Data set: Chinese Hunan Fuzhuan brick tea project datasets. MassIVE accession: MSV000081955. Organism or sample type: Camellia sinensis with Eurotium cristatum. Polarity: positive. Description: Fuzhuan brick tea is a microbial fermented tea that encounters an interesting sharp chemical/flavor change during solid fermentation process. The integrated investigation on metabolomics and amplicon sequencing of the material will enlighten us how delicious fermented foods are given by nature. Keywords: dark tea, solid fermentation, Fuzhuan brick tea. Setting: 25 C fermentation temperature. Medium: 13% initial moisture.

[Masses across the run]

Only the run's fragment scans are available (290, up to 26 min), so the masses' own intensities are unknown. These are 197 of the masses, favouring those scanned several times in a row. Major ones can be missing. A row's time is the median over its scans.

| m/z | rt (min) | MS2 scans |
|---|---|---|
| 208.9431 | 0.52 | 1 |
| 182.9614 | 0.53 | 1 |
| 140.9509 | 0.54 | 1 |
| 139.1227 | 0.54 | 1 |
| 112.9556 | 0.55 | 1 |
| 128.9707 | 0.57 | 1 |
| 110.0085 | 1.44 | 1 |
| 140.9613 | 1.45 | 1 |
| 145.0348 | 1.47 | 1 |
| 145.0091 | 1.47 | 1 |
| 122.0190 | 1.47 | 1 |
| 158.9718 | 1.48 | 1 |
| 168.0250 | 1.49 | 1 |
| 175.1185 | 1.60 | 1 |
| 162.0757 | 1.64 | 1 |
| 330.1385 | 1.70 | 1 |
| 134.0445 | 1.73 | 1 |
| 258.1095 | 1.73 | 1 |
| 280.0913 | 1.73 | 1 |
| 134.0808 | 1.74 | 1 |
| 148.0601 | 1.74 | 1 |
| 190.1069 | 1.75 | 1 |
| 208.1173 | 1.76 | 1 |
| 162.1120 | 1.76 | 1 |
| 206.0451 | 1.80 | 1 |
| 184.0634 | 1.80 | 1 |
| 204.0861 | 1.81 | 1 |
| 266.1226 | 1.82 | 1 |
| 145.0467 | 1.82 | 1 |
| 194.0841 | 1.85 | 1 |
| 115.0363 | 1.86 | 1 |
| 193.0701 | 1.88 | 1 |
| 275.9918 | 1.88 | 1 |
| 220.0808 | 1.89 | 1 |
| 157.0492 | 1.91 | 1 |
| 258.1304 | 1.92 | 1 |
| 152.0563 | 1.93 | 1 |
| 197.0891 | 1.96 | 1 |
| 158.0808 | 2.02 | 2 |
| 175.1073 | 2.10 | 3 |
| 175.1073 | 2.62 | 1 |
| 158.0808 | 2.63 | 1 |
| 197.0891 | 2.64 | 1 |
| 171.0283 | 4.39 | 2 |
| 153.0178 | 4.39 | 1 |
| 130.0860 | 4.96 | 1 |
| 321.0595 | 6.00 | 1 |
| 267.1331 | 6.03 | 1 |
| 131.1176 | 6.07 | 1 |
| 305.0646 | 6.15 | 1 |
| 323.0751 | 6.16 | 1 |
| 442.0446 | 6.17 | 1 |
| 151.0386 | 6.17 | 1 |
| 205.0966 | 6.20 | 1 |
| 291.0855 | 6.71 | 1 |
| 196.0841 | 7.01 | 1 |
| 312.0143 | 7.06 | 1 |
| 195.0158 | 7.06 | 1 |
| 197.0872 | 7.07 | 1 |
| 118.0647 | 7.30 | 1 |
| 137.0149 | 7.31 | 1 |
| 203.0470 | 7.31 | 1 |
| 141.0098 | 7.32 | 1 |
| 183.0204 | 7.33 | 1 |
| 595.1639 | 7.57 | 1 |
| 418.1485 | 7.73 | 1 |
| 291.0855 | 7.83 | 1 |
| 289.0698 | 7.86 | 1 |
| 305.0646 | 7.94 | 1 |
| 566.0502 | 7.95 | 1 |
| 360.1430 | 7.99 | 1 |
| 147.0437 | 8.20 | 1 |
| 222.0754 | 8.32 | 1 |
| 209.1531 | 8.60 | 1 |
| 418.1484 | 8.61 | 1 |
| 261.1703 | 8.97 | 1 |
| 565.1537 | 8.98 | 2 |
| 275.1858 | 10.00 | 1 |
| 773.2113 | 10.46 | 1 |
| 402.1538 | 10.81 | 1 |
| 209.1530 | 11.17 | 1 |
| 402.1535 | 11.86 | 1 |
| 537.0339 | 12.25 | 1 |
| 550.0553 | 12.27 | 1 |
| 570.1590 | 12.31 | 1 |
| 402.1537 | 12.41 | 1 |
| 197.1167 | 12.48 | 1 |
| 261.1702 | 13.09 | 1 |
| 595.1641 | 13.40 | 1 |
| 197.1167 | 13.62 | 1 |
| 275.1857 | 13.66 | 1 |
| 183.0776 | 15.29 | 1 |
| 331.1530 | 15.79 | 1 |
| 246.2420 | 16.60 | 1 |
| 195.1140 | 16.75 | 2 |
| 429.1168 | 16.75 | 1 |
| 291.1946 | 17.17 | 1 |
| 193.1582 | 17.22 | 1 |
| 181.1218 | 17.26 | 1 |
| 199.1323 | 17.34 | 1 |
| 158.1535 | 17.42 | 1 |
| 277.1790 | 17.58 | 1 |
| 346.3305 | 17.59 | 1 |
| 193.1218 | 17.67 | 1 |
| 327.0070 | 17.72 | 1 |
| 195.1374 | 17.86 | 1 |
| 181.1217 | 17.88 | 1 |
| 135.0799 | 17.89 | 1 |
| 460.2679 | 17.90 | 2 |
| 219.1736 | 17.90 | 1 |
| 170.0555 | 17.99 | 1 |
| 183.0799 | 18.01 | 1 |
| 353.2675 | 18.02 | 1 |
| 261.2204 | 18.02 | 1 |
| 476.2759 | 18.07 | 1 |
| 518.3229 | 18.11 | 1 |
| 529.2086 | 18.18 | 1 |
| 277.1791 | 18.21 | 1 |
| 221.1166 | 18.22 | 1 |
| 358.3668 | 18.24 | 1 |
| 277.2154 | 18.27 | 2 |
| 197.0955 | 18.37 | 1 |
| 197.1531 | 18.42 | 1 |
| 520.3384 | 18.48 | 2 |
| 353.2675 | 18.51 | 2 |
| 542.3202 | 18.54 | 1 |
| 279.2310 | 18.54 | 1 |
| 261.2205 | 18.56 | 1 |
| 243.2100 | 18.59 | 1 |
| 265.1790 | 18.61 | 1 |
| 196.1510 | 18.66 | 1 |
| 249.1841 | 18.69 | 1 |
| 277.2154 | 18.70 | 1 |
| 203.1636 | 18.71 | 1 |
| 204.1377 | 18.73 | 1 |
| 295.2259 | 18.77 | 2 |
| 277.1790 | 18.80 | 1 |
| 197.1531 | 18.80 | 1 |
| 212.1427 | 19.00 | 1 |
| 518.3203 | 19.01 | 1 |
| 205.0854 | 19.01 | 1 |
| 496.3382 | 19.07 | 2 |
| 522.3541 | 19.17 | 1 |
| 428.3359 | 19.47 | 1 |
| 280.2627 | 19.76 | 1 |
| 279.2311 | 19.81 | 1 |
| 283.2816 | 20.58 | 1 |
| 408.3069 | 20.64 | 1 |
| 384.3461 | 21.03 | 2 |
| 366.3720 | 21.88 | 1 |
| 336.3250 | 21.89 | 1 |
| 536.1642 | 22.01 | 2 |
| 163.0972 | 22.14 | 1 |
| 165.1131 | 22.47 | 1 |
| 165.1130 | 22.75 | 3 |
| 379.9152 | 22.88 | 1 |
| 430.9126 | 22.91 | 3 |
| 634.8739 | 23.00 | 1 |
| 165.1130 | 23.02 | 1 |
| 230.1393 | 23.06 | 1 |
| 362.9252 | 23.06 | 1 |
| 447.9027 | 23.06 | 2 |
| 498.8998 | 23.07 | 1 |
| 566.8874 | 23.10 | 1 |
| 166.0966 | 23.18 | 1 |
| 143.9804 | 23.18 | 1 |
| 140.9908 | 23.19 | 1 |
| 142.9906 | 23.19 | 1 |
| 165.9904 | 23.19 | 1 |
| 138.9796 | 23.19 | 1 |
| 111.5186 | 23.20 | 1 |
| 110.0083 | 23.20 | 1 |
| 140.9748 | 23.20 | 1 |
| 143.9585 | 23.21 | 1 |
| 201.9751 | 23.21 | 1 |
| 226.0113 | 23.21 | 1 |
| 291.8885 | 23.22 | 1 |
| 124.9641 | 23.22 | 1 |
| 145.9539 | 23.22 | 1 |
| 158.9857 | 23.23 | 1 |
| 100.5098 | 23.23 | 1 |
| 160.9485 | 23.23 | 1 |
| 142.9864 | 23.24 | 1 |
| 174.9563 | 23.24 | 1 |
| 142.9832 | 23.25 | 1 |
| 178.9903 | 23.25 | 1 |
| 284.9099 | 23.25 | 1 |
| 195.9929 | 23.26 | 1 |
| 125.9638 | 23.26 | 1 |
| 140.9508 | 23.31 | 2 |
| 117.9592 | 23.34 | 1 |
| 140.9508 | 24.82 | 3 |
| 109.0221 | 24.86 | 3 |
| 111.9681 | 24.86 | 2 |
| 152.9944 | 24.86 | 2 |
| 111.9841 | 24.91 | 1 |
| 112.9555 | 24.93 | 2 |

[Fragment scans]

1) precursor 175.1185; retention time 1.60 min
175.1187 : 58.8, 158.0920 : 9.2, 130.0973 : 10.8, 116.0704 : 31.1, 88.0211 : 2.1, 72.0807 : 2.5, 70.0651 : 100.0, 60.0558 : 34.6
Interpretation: Level 2: Arginine | C6H14N4O2 | [M+H]+ | N=C(N)NCCCC(N)C(=O)O. Class: Organic acids and derivatives > Carboxylic acids and derivatives.
Fragment ions: 175.1187 = C6H15N4O2+ (precursor) | 158.0920 = C6H12N3O2+ (NH3 lost) | 130.0973 = C5H12N3O+ (CH3NO lost) | 116.0704 = C5H10NO2+ (*CCCC(N)C(=O)O) | 72.0807 = C4H10N+ | 70.0651 = C4H8N+

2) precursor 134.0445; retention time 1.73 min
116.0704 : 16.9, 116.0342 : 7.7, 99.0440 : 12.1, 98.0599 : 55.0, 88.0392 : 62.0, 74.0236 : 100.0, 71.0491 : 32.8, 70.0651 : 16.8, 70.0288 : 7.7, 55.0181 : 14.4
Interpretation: Best structure, with high confidence: Aspartic acid, NC(CC(=O)O)C(=O)O (C4H7NO4, [M+H]+). Class: Carboxylic acids and derivatives.
Fragment ions: 116.0342 = C4H6NO3+ (H2O lost) | 88.0392 = C3H6NO2+ (CH2O2 lost) | 74.0236 = C2H4NO2+ (C2H4O2 lost) | 70.0288 = C3H4NO+ (CH2O2 + H2O lost) | 55.0181 = C3H3O+ (CH5NO3 lost)
Structure candidates for C4H7NO4 [M+H]+, most likely first: 0.94 Aspartic acid, NC(CC(=O)O)C(=O)O | 0.06 something else

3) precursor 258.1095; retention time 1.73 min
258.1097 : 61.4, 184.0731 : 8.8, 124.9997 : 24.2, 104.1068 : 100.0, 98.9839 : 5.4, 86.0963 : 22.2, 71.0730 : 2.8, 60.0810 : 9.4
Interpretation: Neutral formula C8H20NO6P ([M+H]+); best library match Glycero-3-phosphocholine, SMILES C[N+](C)(C)CCOP(=O)([O-])OCC(O)CO. Belongs to Lipids and lipid-like molecules > Glycerophospholipids.
Fragment ions: 258.1097 = C8H21NO6P+ (precursor) | 184.0731 = C5H15NO4P+ (C3H6O2 lost) | 124.9997 = C2H6O4P+ | 104.1068 = C5H14NO+ | 98.9839 = H4O4P+ | 86.0963 = C5H12N+ | 60.0810 = C3H10N+

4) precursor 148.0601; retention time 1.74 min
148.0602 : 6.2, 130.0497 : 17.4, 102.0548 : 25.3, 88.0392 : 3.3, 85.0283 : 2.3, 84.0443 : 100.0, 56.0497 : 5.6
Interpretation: Putatively glutamic acid (C5H9NO4, [M+H]+): NC(CCC(=O)O)C(=O)O. Compound class: Organic acids and derivatives / Carboxylic acids and derivatives.
Fragment ions: 148.0602 = C5H10NO4+ (precursor) | 130.0497 = C5H8NO3+ (H2O lost) | 102.0548 = C4H8NO2+ (CH2O2 lost) | 85.0283 = C4H5O2+ (CH5NO2 lost) | 84.0443 = C4H6NO+ (CH2O2 + H2O lost) | 56.0497 = C3H6N+ (C2H4O4 lost)

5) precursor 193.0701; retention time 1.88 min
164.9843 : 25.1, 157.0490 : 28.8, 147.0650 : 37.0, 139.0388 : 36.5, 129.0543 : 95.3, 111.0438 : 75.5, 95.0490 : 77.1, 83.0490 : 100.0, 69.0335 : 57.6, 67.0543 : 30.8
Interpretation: Quinic acid, C7H12O6, [M+H]+, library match (level 2). SMILES O=C(O)C1(O)CC(O)C(O)C(O)C1. Compound class: Organooxygen compounds.
Fragment ions: 157.0490 = C7H9O4+ (2 H2O lost) | 147.0650 = C6H11O4+ (CH2O2 lost) | 139.0388 = C7H7O3+ (3 H2O lost) | 129.0543 = C6H9O3+ (CH2O2 + H2O lost) | 111.0438 = C6H7O2+ | 95.0490 = C6H7O+ | 83.0490 = C5H7O+ | 69.0335 = C4H5O+ | 67.0543 = C5H7+

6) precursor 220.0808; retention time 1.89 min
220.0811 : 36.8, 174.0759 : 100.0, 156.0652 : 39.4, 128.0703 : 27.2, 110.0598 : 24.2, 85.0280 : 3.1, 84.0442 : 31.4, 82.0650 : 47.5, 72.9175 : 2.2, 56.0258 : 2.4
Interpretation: [M+H]+ of C8H13NO6; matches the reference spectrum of CC(NC(CCC(=O)O)C(=O)O)C(=O)O.
Fragment ions: 220.0811 = C8H14NO6+ (precursor) | 174.0759 = C7H12NO4+ (CH2O2 lost) | 156.0652 = C7H10NO3+ (CH2O2 + H2O lost) | 128.0703 = C6H10NO2+ (C2H4O4 lost) | 110.0598 = C6H8NO+ | 85.0280 = C4H5O2+ | 84.0442 = C4H6NO+ | 82.0650 = C5H8N+

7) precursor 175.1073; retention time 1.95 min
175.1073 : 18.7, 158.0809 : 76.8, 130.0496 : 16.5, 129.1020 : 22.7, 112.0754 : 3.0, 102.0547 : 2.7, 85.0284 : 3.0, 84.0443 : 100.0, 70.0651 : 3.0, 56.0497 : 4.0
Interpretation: Neutral formula C7H14N2O3 ([M+H]+); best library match Theanine, SMILES CCNC(=O)CCC(N)C(=O)O. The isomer N-Alpha-Acetyl-Ornithine (CC(=O)NC(CCCN)C(=O)O) fits about as well. Belongs to Organic acids and derivatives / Carboxylic acids and derivatives.
Fragment ions: 175.1073 = C7H15N2O3+ (precursor) | 158.0809 = C7H12NO3+ (NH3 lost) | 130.0496 = C5H8NO3+ (C2H7N lost) | 129.1020 = C6H13N2O+ (CH2O2 lost) | 112.0754 = C6H10NO+ (CH5NO2 lost) | 102.0547 = C4H8NO2+ (C3H7NO lost) | 85.0284 = C4H5O2+ (C3H10N2O lost) | 84.0443 = C4H6NO+ (C3H9NO2 lost) | 56.0497 = C3H6N+

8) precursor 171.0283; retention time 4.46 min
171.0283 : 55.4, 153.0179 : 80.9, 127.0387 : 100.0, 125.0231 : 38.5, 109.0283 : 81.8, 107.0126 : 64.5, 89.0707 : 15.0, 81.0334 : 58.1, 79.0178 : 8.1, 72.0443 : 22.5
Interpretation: Level 2: Gallic acid | C7H6O5 | [M+H]+ | O=C(O)c1cc(O)c(O)c(O)c1. Belongs to Benzene and substituted derivatives.
Fragment ions: 171.0283 = C7H7O5+ (precursor) | 153.0179 = C7H5O4+ (H2O lost) | 127.0387 = C6H7O3+ (CO2 lost) | 125.0231 = C6H5O3+ (CH2O2 lost) | 109.0283 = C6H5O2+ (CH2O3 lost) | 81.0334 = C5H5O+ (C2H2O4 lost)

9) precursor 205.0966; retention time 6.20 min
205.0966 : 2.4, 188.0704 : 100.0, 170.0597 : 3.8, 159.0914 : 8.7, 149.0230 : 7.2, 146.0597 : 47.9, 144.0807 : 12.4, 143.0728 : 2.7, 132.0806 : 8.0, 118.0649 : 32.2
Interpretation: Tryptophan, C11H12N2O2, [M+H]+, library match (level 2). SMILES NC(Cc1c[nH]c2ccccc12)C(=O)O The isomer O=C(O)CNCc1c[nH]c2ccccc12 fits about as well. Belongs to Organoheterocyclic compounds > Indoles and derivatives.
Fragment ions: 205.0966 = C11H13N2O2+ (precursor) | 188.0704 = C11H10NO2+ (NH3 lost) | 170.0597 = C11H8NO+ (H2O + NH3 lost) | 159.0914 = C10H11N2+ (CH2O2 lost) | 146.0597 = C9H8NO+ (C2H5NO lost) | 144.0807 = C10H10N+ (CH3NO2 lost) | 132.0806 = C9H10N+ (C2H3NO2 lost) | 118.0649 = C8H8N+ (C3H5NO2 lost)

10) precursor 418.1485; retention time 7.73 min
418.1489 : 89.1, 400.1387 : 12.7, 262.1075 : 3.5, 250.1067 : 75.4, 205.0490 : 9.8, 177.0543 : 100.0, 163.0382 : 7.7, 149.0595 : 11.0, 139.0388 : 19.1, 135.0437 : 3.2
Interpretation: Tentative: N-ethyl-2-pyrrolidinone substituted flavan-3-ols (three hydroxy groups on B-ring) (C21H23NO8, [M+H]+), CCN1C(=O)CCC1c1c(O)cc(O)c2c1OC(c1cc(O)c(O)c(O)c1)C(O)C2, or a close isomer. Class: Phenylpropanoids and polyketides > Flavonoids.
Fragment ions: 418.1489 = C21H24NO8+ (precursor) | 250.1067 = C13H16NO4+ | 205.0490 = C11H9O4+ | 177.0543 = C10H9O3+ | 163.0382 = C9H7O3+ | 139.0388 = C7H7O3+ | 135.0437 = C8H7O2+

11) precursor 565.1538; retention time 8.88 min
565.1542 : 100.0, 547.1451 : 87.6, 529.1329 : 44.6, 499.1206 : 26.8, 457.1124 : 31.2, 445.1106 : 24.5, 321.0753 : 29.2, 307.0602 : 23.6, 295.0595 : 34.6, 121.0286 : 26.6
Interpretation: Level 3: C26H28O14 | [M+H]+ | Schaftoside or isomer | O=c1cc(-c2ccc(O)cc2)oc2c(C3OCC(O)C(O)C3O)c(O)c(C3OC(CO)C(O)C(O)C3O)c(O)c12. Belongs to Phenylpropanoids and polyketides > Flavonoids.
Fragment ions: 565.1542 = C26H29O14+ (precursor) | 547.1451 = C26H27O13+ (H2O lost) | 529.1329 = C26H25O12+ (2 H2O lost) | 457.1124 = C23H21O10+ | 321.0753 = C19H13O5+ | 307.0602 = C18H11O5+ | 295.0595 = C17H11O5+ | 121.0286 = C7H5O2+

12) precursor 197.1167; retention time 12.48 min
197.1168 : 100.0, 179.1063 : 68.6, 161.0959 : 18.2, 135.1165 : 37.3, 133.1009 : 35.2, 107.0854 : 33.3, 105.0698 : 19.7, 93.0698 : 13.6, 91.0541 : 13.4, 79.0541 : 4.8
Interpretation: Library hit: Loliolide; C11H16O3; [M+H]+; CC1(C)CC(O)CC2(C)OC(=O)C=C12. Belongs to Organoheterocyclic compounds > Benzofurans.
Fragment ions: 197.1168 = C11H17O3+ (precursor) | 179.1063 = C11H15O2+ (H2O lost) | 161.0959 = C11H13O+ (2 H2O lost) | 135.1165 = C10H15+ (CH2O3 lost) | 133.1009 = C10H13+ (CH2O2 + H2O lost) | 107.0854 = C8H11+ (C3H6O3 lost) | 105.0698 = C8H9+ (C3H8O3 lost) | 93.0698 = C7H9+ | 91.0541 = C7H7+ | 79.0541 = C6H7+

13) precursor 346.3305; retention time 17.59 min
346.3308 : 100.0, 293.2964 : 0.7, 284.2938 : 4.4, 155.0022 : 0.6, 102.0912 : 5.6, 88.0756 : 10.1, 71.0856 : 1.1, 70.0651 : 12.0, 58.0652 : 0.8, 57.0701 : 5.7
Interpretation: Tentatively 2-[2-(2-hydroxyethoxy)ethyl-tetradecylamino]ethanol, CCCCCCCCCCCCCCN(CCO)CCOCCO or a related isomer (C20H43NO3, [M+H]+).
Fragment ions: 346.3308 = C20H44NO3+ (precursor) | 284.2938 = C18H38NO+ (C2H6O2 lost) | 102.0912 = C5H12NO+ | 88.0756 = C4H10NO+ | 71.0856 = C5H11+ | 70.0651 = C4H8N+ | 58.0652 = C3H8N+ | 57.0701 = C4H9+

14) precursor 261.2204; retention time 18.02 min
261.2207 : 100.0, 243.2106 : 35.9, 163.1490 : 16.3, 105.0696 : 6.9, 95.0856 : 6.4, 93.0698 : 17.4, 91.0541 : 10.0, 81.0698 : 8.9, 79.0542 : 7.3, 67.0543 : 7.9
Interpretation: Tentatively the lipid FA 18:3 (C18H30O2, [M+H-H2O]+).
Fragment ions: 261.2207 = C18H29O+ (precursor) | 243.2106 = C18H27+ (H2O lost) | 105.0696 = C8H9+ | 95.0856 = C7H11+ | 93.0698 = C7H9+ | 91.0541 = C7H7+ | 81.0698 = C6H9+ | 79.0542 = C6H7+ | 67.0543 = C5H7+

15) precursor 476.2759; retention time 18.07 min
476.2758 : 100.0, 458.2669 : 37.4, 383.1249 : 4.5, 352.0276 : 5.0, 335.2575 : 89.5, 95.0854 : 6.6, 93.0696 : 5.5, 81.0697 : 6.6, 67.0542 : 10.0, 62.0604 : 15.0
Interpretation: lysophosphatidylethanolamine; LPE 18:3; C23H42NO7P; [M+H]+.
Fragment ions: 476.2758 = C23H43NO7P+ (precursor) | 458.2669 = C23H41NO6P+ (H2O lost) | 335.2575 = C21H35O3+ | 95.0854 = C7H11+ | 93.0696 = C7H9+ | 81.0697 = C6H9+ | 67.0542 = C5H7+ | 62.0604 = C2H8NO+

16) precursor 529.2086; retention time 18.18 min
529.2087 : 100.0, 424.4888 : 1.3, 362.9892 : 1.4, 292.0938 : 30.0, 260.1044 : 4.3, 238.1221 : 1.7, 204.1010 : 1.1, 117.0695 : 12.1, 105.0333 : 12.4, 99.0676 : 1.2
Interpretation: Level 2: Asperphenamate | C32H30N2O4 | [M+Na]+ | O=C(NC(COC(=O)C(Cc1ccccc1)NC(=O)c1ccccc1)Cc1ccccc1)c1ccccc1. Belongs to Organic acids and derivatives / Carboxylic acids and derivatives.
Fragment ions: 529.2087 = C32H30N2NaO4+ (precursor) | 292.0938 = C16H15NNaO3+ | 260.1044 = C16H15NNaO+ | 238.1221 = C16H16NO+ (*CC(Cc1ccccc1)NC(=O)c1ccccc1) | 117.0695 = C9H9+ | 105.0333 = C7H5O+ benzoyl

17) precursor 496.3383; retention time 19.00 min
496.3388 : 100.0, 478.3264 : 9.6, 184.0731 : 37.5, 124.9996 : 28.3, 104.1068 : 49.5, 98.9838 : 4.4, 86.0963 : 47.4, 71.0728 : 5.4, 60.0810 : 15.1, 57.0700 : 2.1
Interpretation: Level 3: LPC 16:0 | C24H50NO7P | [M+H]+.
Fragment ions: 496.3388 = C24H51NO7P+ (precursor) | 184.0731 = C5H15NO4P+ | 124.9996 = C2H6O4P+ | 104.1068 = C5H14NO+ | 98.9838 = H4O4P+ | 86.0963 = C5H12N+ | 60.0810 = C3H10N+ | 57.0700 = C4H9+

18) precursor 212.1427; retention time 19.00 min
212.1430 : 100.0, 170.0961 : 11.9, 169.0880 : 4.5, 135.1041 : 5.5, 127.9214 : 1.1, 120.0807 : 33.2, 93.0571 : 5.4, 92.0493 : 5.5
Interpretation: Tentatively N-phenyl-4-propan-2-ylaniline, CC(C)c1ccc(Nc2ccccc2)cc1 (C15H17N, [M+H]+). Class: Benzene and substituted derivatives.
Fragment ions: 212.1430 = C15H18N+ (precursor) | 170.0961 = C12H12N+ (C3H6 lost) | 169.0880 = C12H11N+• | 135.1041 = C9H13N+• | 120.0807 = C8H10N+ (C7H8 lost) | 93.0571 = C6H7N+• | 92.0493 = C6H6N+
Structure candidates for C15H17N [M+H]+, most likely first: 0.69 N-phenyl-4-propan-2-ylaniline, CC(C)c1ccc(Nc2ccccc2)cc1 | 0.31 something else

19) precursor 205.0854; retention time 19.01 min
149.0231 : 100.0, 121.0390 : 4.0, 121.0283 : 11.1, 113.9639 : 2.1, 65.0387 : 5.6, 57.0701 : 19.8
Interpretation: [M+H-H2O]+ of C12H14O4, probably Monobutyl phthalate, CCCCOC(=O)c1ccccc1C(=O)O. Class: Benzene and substituted derivatives.
Fragment ions: 149.0231 = C8H5O3+ (*C(=O)c1ccccc1C(=O)O) | 121.0283 = C7H5O2+ (*c1ccccc1C(=O)O) | 65.0387 = C5H5+ | 57.0701 = C4H9+ (*CCCC)
Structure candidates for C12H14O4 [M+H-H2O]+, most likely first: 0.73 Monobutyl phthalate, CCCCOC(=O)c1ccccc1C(=O)O | 0.27 something else

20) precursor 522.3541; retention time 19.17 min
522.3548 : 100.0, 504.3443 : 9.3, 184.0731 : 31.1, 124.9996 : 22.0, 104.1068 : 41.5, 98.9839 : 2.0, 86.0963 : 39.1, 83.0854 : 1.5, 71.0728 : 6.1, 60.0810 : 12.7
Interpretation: Fragments are those of a lysophosphatidylcholine. Mass fits LPC 18:1, C26H52NO7P, as [M+H]+.
Fragment ions: 522.3548 = C26H53NO7P+ (precursor) | 504.3443 = C26H51NO6P+ (H2O lost) | 184.0731 = C5H15NO4P+ | 124.9996 = C2H6O4P+ | 104.1068 = C5H14NO+ | 98.9839 = H4O4P+ | 86.0963 = C5H12N+ | 60.0810 = C3H10N+

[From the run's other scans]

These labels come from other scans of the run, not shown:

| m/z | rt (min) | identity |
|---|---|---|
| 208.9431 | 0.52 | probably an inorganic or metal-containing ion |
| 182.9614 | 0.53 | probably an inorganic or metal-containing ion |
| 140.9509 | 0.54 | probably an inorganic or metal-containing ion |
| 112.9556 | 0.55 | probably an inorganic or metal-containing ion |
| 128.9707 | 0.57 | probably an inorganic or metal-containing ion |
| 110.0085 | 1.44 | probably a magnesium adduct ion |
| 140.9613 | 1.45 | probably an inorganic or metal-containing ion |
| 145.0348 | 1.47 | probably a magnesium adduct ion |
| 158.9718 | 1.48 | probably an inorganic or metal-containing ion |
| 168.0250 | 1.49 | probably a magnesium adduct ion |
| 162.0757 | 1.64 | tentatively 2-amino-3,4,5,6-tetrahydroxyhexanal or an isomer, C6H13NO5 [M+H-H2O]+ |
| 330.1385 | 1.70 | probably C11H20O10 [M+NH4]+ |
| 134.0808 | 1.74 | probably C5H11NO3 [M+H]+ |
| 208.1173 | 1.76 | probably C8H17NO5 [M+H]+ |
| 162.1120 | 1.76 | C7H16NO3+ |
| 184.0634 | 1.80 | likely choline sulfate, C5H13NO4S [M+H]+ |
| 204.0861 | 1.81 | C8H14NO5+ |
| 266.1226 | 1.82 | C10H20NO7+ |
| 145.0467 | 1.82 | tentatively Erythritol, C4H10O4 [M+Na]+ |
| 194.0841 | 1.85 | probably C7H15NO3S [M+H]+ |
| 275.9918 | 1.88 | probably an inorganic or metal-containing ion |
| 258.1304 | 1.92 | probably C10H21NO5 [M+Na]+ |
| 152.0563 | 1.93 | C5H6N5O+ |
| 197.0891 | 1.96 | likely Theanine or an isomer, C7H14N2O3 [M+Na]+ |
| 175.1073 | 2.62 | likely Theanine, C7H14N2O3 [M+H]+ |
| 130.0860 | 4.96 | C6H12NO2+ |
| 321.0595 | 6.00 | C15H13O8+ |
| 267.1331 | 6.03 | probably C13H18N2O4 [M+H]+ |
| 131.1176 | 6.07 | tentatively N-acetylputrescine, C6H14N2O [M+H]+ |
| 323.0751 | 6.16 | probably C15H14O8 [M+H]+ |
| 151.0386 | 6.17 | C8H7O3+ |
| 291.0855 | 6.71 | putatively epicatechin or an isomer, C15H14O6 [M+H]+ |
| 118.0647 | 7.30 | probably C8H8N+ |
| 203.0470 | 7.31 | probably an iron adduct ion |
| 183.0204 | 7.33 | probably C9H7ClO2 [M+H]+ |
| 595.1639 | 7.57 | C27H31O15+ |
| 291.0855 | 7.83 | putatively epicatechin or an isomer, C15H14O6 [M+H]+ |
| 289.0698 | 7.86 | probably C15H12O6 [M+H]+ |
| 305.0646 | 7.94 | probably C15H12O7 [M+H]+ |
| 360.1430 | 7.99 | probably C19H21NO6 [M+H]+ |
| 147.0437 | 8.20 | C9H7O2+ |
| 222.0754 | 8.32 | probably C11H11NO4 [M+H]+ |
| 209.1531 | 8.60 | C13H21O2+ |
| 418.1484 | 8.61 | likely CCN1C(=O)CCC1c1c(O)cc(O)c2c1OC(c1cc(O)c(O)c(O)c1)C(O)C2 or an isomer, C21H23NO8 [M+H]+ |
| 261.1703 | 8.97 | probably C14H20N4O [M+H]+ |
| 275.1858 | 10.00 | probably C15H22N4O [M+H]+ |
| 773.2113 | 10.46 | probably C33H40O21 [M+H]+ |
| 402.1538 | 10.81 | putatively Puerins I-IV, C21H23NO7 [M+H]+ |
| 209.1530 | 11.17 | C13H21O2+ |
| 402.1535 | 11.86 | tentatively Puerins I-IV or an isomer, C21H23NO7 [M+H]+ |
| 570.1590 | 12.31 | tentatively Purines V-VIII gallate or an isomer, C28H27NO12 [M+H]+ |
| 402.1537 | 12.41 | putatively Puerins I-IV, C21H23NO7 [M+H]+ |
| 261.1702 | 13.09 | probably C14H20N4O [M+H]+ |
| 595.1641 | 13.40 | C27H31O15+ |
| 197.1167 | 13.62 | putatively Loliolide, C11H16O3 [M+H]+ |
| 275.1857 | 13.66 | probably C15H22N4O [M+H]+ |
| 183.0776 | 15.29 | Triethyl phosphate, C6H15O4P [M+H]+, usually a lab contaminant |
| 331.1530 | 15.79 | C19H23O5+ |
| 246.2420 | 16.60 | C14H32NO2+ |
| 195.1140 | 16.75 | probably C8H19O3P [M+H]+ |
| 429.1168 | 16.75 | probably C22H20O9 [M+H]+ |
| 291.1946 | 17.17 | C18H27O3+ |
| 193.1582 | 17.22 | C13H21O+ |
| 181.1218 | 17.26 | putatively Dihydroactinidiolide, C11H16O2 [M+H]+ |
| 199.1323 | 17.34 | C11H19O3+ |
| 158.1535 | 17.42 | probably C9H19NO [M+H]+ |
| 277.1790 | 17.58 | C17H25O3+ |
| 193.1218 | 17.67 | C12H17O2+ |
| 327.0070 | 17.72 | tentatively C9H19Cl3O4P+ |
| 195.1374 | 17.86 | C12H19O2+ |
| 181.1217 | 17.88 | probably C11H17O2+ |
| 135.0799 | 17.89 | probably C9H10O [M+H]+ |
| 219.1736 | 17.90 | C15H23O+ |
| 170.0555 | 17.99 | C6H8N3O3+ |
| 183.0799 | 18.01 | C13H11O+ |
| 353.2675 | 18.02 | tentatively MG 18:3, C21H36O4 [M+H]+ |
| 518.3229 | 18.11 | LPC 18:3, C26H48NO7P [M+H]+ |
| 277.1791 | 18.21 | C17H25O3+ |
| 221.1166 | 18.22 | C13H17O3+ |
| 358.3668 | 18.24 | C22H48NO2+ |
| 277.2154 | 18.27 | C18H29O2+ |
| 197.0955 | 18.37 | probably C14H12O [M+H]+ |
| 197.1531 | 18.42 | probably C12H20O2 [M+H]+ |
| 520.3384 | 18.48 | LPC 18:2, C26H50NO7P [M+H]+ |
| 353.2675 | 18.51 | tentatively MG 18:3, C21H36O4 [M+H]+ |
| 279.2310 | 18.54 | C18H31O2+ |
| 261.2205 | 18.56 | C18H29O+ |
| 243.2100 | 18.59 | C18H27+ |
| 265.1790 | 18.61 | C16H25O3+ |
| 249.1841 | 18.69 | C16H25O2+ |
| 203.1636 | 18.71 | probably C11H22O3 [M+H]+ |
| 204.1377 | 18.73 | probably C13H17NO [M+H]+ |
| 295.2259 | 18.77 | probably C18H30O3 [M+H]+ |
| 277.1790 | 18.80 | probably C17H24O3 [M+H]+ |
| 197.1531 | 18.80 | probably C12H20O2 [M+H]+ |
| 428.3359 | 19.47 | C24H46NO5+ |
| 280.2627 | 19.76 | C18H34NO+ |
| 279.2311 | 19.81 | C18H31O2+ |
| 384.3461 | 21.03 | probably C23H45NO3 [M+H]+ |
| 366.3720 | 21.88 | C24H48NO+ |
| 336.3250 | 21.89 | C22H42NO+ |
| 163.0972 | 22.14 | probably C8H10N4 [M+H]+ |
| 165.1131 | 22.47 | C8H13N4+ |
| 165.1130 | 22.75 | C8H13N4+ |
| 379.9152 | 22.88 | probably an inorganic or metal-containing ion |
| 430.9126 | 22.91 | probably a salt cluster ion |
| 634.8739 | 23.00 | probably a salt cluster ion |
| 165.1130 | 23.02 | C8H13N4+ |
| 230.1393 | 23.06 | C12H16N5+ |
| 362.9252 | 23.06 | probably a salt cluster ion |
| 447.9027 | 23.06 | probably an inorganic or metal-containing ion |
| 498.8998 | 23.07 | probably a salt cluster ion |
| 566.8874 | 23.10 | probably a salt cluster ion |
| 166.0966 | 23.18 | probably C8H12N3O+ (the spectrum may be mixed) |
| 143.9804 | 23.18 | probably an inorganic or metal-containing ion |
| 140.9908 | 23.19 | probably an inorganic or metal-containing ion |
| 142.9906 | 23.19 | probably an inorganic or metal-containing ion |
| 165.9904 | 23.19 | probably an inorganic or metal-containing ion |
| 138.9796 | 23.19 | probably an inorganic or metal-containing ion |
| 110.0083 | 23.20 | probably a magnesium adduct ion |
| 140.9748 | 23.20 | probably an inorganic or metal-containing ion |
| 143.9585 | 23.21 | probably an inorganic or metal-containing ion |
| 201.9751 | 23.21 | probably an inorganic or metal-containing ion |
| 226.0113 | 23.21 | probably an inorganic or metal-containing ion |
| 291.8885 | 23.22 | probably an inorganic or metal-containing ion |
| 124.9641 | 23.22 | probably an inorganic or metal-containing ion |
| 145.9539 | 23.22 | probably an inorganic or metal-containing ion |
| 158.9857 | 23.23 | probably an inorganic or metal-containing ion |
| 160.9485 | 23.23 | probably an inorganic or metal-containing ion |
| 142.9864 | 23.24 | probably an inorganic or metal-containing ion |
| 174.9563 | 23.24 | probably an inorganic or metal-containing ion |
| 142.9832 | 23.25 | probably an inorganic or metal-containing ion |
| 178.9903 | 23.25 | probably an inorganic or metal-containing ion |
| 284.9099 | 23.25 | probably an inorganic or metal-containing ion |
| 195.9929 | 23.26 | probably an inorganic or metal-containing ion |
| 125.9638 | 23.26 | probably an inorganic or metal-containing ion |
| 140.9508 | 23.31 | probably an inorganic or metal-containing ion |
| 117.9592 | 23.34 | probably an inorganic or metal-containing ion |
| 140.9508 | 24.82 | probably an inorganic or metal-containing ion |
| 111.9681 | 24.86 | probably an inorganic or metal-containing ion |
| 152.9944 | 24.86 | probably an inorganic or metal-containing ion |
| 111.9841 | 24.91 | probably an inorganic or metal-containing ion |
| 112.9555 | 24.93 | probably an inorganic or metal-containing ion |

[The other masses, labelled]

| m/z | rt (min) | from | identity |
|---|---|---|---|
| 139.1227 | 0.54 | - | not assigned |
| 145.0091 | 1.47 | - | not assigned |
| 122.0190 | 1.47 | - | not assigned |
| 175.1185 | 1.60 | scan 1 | putatively Arginine, C6H14N4O2 [M+H]+ |
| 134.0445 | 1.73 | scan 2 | Aspartic acid, C4H7NO4 [M+H]+ |
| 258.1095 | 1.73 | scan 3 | putatively Glycero-3-phosphocholine, C8H20NO6P [M+H]+ |
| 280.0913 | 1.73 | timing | probably [M+Na]+ of the molecule that gives 258.1095 (putatively Glycero-3-phosphocholine) |
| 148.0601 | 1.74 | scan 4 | putatively glutamic acid, C5H9NO4 [M+H]+ |
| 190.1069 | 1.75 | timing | probably [M+H-H2O]+ of the molecule that gives 208.1173 (C8H17NO5) |
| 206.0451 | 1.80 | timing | probably [M+Na]+ of the molecule that gives 184.0634 (likely choline sulfate) |
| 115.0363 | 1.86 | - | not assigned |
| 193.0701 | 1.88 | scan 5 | putatively Quinic acid, C7H12O6 [M+H]+ |
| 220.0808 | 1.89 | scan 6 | putatively CC(NC(CCC(=O)O)C(=O)O)C(=O)O, C8H13NO6 [M+H]+ |
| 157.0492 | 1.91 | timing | probably [M+H-2H2O]+ of the molecule that gives 193.0701 (putatively Quinic acid) |
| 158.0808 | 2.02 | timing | probably [M+H-NH3]+ of the molecule that gives 175.1073 (putatively Theanine or an isomer) |
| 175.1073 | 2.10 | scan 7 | putatively Theanine or an isomer, C7H14N2O3 [M+H]+ |
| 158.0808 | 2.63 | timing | probably [M+H-NH3]+ of the molecule that gives 175.1073 (likely Theanine) |
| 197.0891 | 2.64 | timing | probably [M+Na]+ of the molecule that gives 175.1073 (likely Theanine) |
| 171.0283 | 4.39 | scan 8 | putatively Gallic acid, C7H6O5 [M+H]+ |
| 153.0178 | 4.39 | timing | probably [M+H-H2O]+ of the molecule that gives 171.0283 (putatively Gallic acid) |
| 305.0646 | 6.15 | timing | probably [M+H-H2O]+ of the molecule that gives 323.0751 (C15H14O8) |
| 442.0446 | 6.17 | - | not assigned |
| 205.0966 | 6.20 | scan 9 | putatively Tryptophan or an isomer, C11H12N2O2 [M+H]+ |
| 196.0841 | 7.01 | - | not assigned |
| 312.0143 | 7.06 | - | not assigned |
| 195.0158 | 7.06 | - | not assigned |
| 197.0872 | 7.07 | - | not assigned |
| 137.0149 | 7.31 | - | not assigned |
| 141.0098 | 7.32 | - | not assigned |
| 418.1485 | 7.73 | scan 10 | tentatively N-ethyl-2-pyrrolidinone substituted flavan-3-ols (three hydroxy groups on B-ring) or an isomer, C21H23NO8 [M+H]+ |
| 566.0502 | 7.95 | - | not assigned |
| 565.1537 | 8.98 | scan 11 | tentatively Schaftoside or an isomer, C26H28O14 [M+H]+ |
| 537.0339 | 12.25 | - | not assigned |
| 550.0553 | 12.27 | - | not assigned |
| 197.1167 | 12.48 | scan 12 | putatively Loliolide, C11H16O3 [M+H]+ |
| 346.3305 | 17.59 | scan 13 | tentatively 2-[2-(2-hydroxyethoxy)ethyl-tetradecylamino]ethanol or an isomer, C20H43NO3 [M+H]+, usually a lab contaminant |
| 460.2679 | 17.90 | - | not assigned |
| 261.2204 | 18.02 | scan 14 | tentatively FA 18:3, C18H30O2 [M+H-H2O]+ |
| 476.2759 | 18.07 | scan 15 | LPE 18:3, C23H42NO7P [M+H]+ |
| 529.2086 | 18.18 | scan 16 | putatively Asperphenamate, C32H30N2O4 [M+Na]+ |
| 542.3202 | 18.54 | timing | probably [M+Na]+ of the molecule that gives 520.3384 (LPC 18:2) |
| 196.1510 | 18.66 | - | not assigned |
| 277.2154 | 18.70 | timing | probably [M+H-H2O]+ of the molecule that gives 295.2259 (C18H30O3) |
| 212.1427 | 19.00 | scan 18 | tentatively N-phenyl-4-propan-2-ylaniline, C15H17N [M+H]+, usually a lab contaminant |
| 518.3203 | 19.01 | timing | probably [M+Na]+ of the molecule that gives 496.3382 (LPC 16:0) |
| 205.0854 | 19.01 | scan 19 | likely Monobutyl phthalate, C12H14O4 [M+H-H2O]+, usually a lab contaminant |
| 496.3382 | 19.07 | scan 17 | LPC 16:0, C24H50NO7P [M+H]+ |
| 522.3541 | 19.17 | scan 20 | LPC 18:1, C26H52NO7P [M+H]+ |
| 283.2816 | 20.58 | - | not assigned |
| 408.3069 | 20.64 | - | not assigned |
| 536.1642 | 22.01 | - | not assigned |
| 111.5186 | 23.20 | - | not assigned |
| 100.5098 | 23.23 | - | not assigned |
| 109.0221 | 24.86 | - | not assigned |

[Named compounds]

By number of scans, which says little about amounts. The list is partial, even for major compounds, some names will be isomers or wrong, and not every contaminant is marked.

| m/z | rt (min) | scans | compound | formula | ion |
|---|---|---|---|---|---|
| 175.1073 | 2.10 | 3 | putatively Theanine or an isomer | C7H14N2O3 | [M+H]+ |
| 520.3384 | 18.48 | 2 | LPC 18:2 | C26H50NO7P | [M+H]+ |
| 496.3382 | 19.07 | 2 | LPC 16:0 | C24H50NO7P | [M+H]+ |
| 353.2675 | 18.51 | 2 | tentatively MG 18:3 | C21H36O4 | [M+H]+ |
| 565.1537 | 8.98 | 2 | tentatively Schaftoside or an isomer | C26H28O14 | [M+H]+ |
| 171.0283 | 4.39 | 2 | putatively Gallic acid | C7H6O5 | [M+H]+ |
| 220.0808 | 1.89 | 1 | putatively CC(NC(CCC(=O)O)C(=O)O)C(=O)O | C8H13NO6 | [M+H]+ |
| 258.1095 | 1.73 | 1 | putatively Glycero-3-phosphocholine | C8H20NO6P | [M+H]+ |
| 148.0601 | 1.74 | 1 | putatively glutamic acid | C5H9NO4 | [M+H]+ |
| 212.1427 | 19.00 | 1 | tentatively N-phenyl-4-propan-2-ylaniline, usually a lab contaminant | C15H17N | [M+H]+ |
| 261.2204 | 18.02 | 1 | tentatively FA 18:3 | C18H30O2 | [M+H-H2O]+ |
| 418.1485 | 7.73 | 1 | tentatively N-ethyl-2-pyrrolidinone substituted flavan-3-ols (three hydroxy groups on B-ring) or an isomer | C21H23NO8 | [M+H]+ |
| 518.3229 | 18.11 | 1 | LPC 18:3 | C26H48NO7P | [M+H]+ |
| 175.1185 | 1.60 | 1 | putatively Arginine | C6H14N4O2 | [M+H]+ |
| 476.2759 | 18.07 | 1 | LPE 18:3 | C23H42NO7P | [M+H]+ |
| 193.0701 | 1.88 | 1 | putatively Quinic acid | C7H12O6 | [M+H]+ |
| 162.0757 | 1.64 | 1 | tentatively 2-amino-3,4,5,6-tetrahydroxyhexanal or an isomer | C6H13NO5 | [M+H-H2O]+ |
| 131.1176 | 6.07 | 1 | tentatively N-acetylputrescine | C6H14N2O | [M+H]+ |
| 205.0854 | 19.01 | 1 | likely Monobutyl phthalate, usually a lab contaminant | C12H14O4 | [M+H-H2O]+ |
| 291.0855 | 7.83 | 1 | putatively epicatechin or an isomer | C15H14O6 | [M+H]+ |
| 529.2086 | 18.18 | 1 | putatively Asperphenamate | C32H30N2O4 | [M+Na]+ |
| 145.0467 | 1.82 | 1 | tentatively Erythritol | C4H10O4 | [M+Na]+ |
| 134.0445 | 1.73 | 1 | Aspartic acid | C4H7NO4 | [M+H]+ |
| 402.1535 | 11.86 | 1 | tentatively Puerins I-IV or an isomer | C21H23NO7 | [M+H]+ |
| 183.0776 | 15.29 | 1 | Triethyl phosphate, usually a lab contaminant | C6H15O4P | [M+H]+ |
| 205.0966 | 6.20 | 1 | putatively Tryptophan or an isomer | C11H12N2O2 | [M+H]+ |
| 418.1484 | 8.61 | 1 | likely CCN1C(=O)CCC1c1c(O)cc(O)c2c1OC(c1cc(O)c(O)c(O)c1)C(O)C2 or an isomer | C21H23NO8 | [M+H]+ |
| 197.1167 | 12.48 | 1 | putatively Loliolide | C11H16O3 | [M+H]+ |
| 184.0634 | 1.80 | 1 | likely choline sulfate | C5H13NO4S | [M+H]+ |
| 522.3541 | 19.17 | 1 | LPC 18:1 | C26H52NO7P | [M+H]+ |
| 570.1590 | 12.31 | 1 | tentatively Purines V-VIII gallate or an isomer | C28H27NO12 | [M+H]+ |
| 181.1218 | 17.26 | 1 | putatively Dihydroactinidiolide | C11H16O2 | [M+H]+ |
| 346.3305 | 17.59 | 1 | tentatively 2-[2-(2-hydroxyethoxy)ethyl-tetradecylamino]ethanol or an isomer, usually a lab contaminant | C20H43NO3 | [M+H]+ |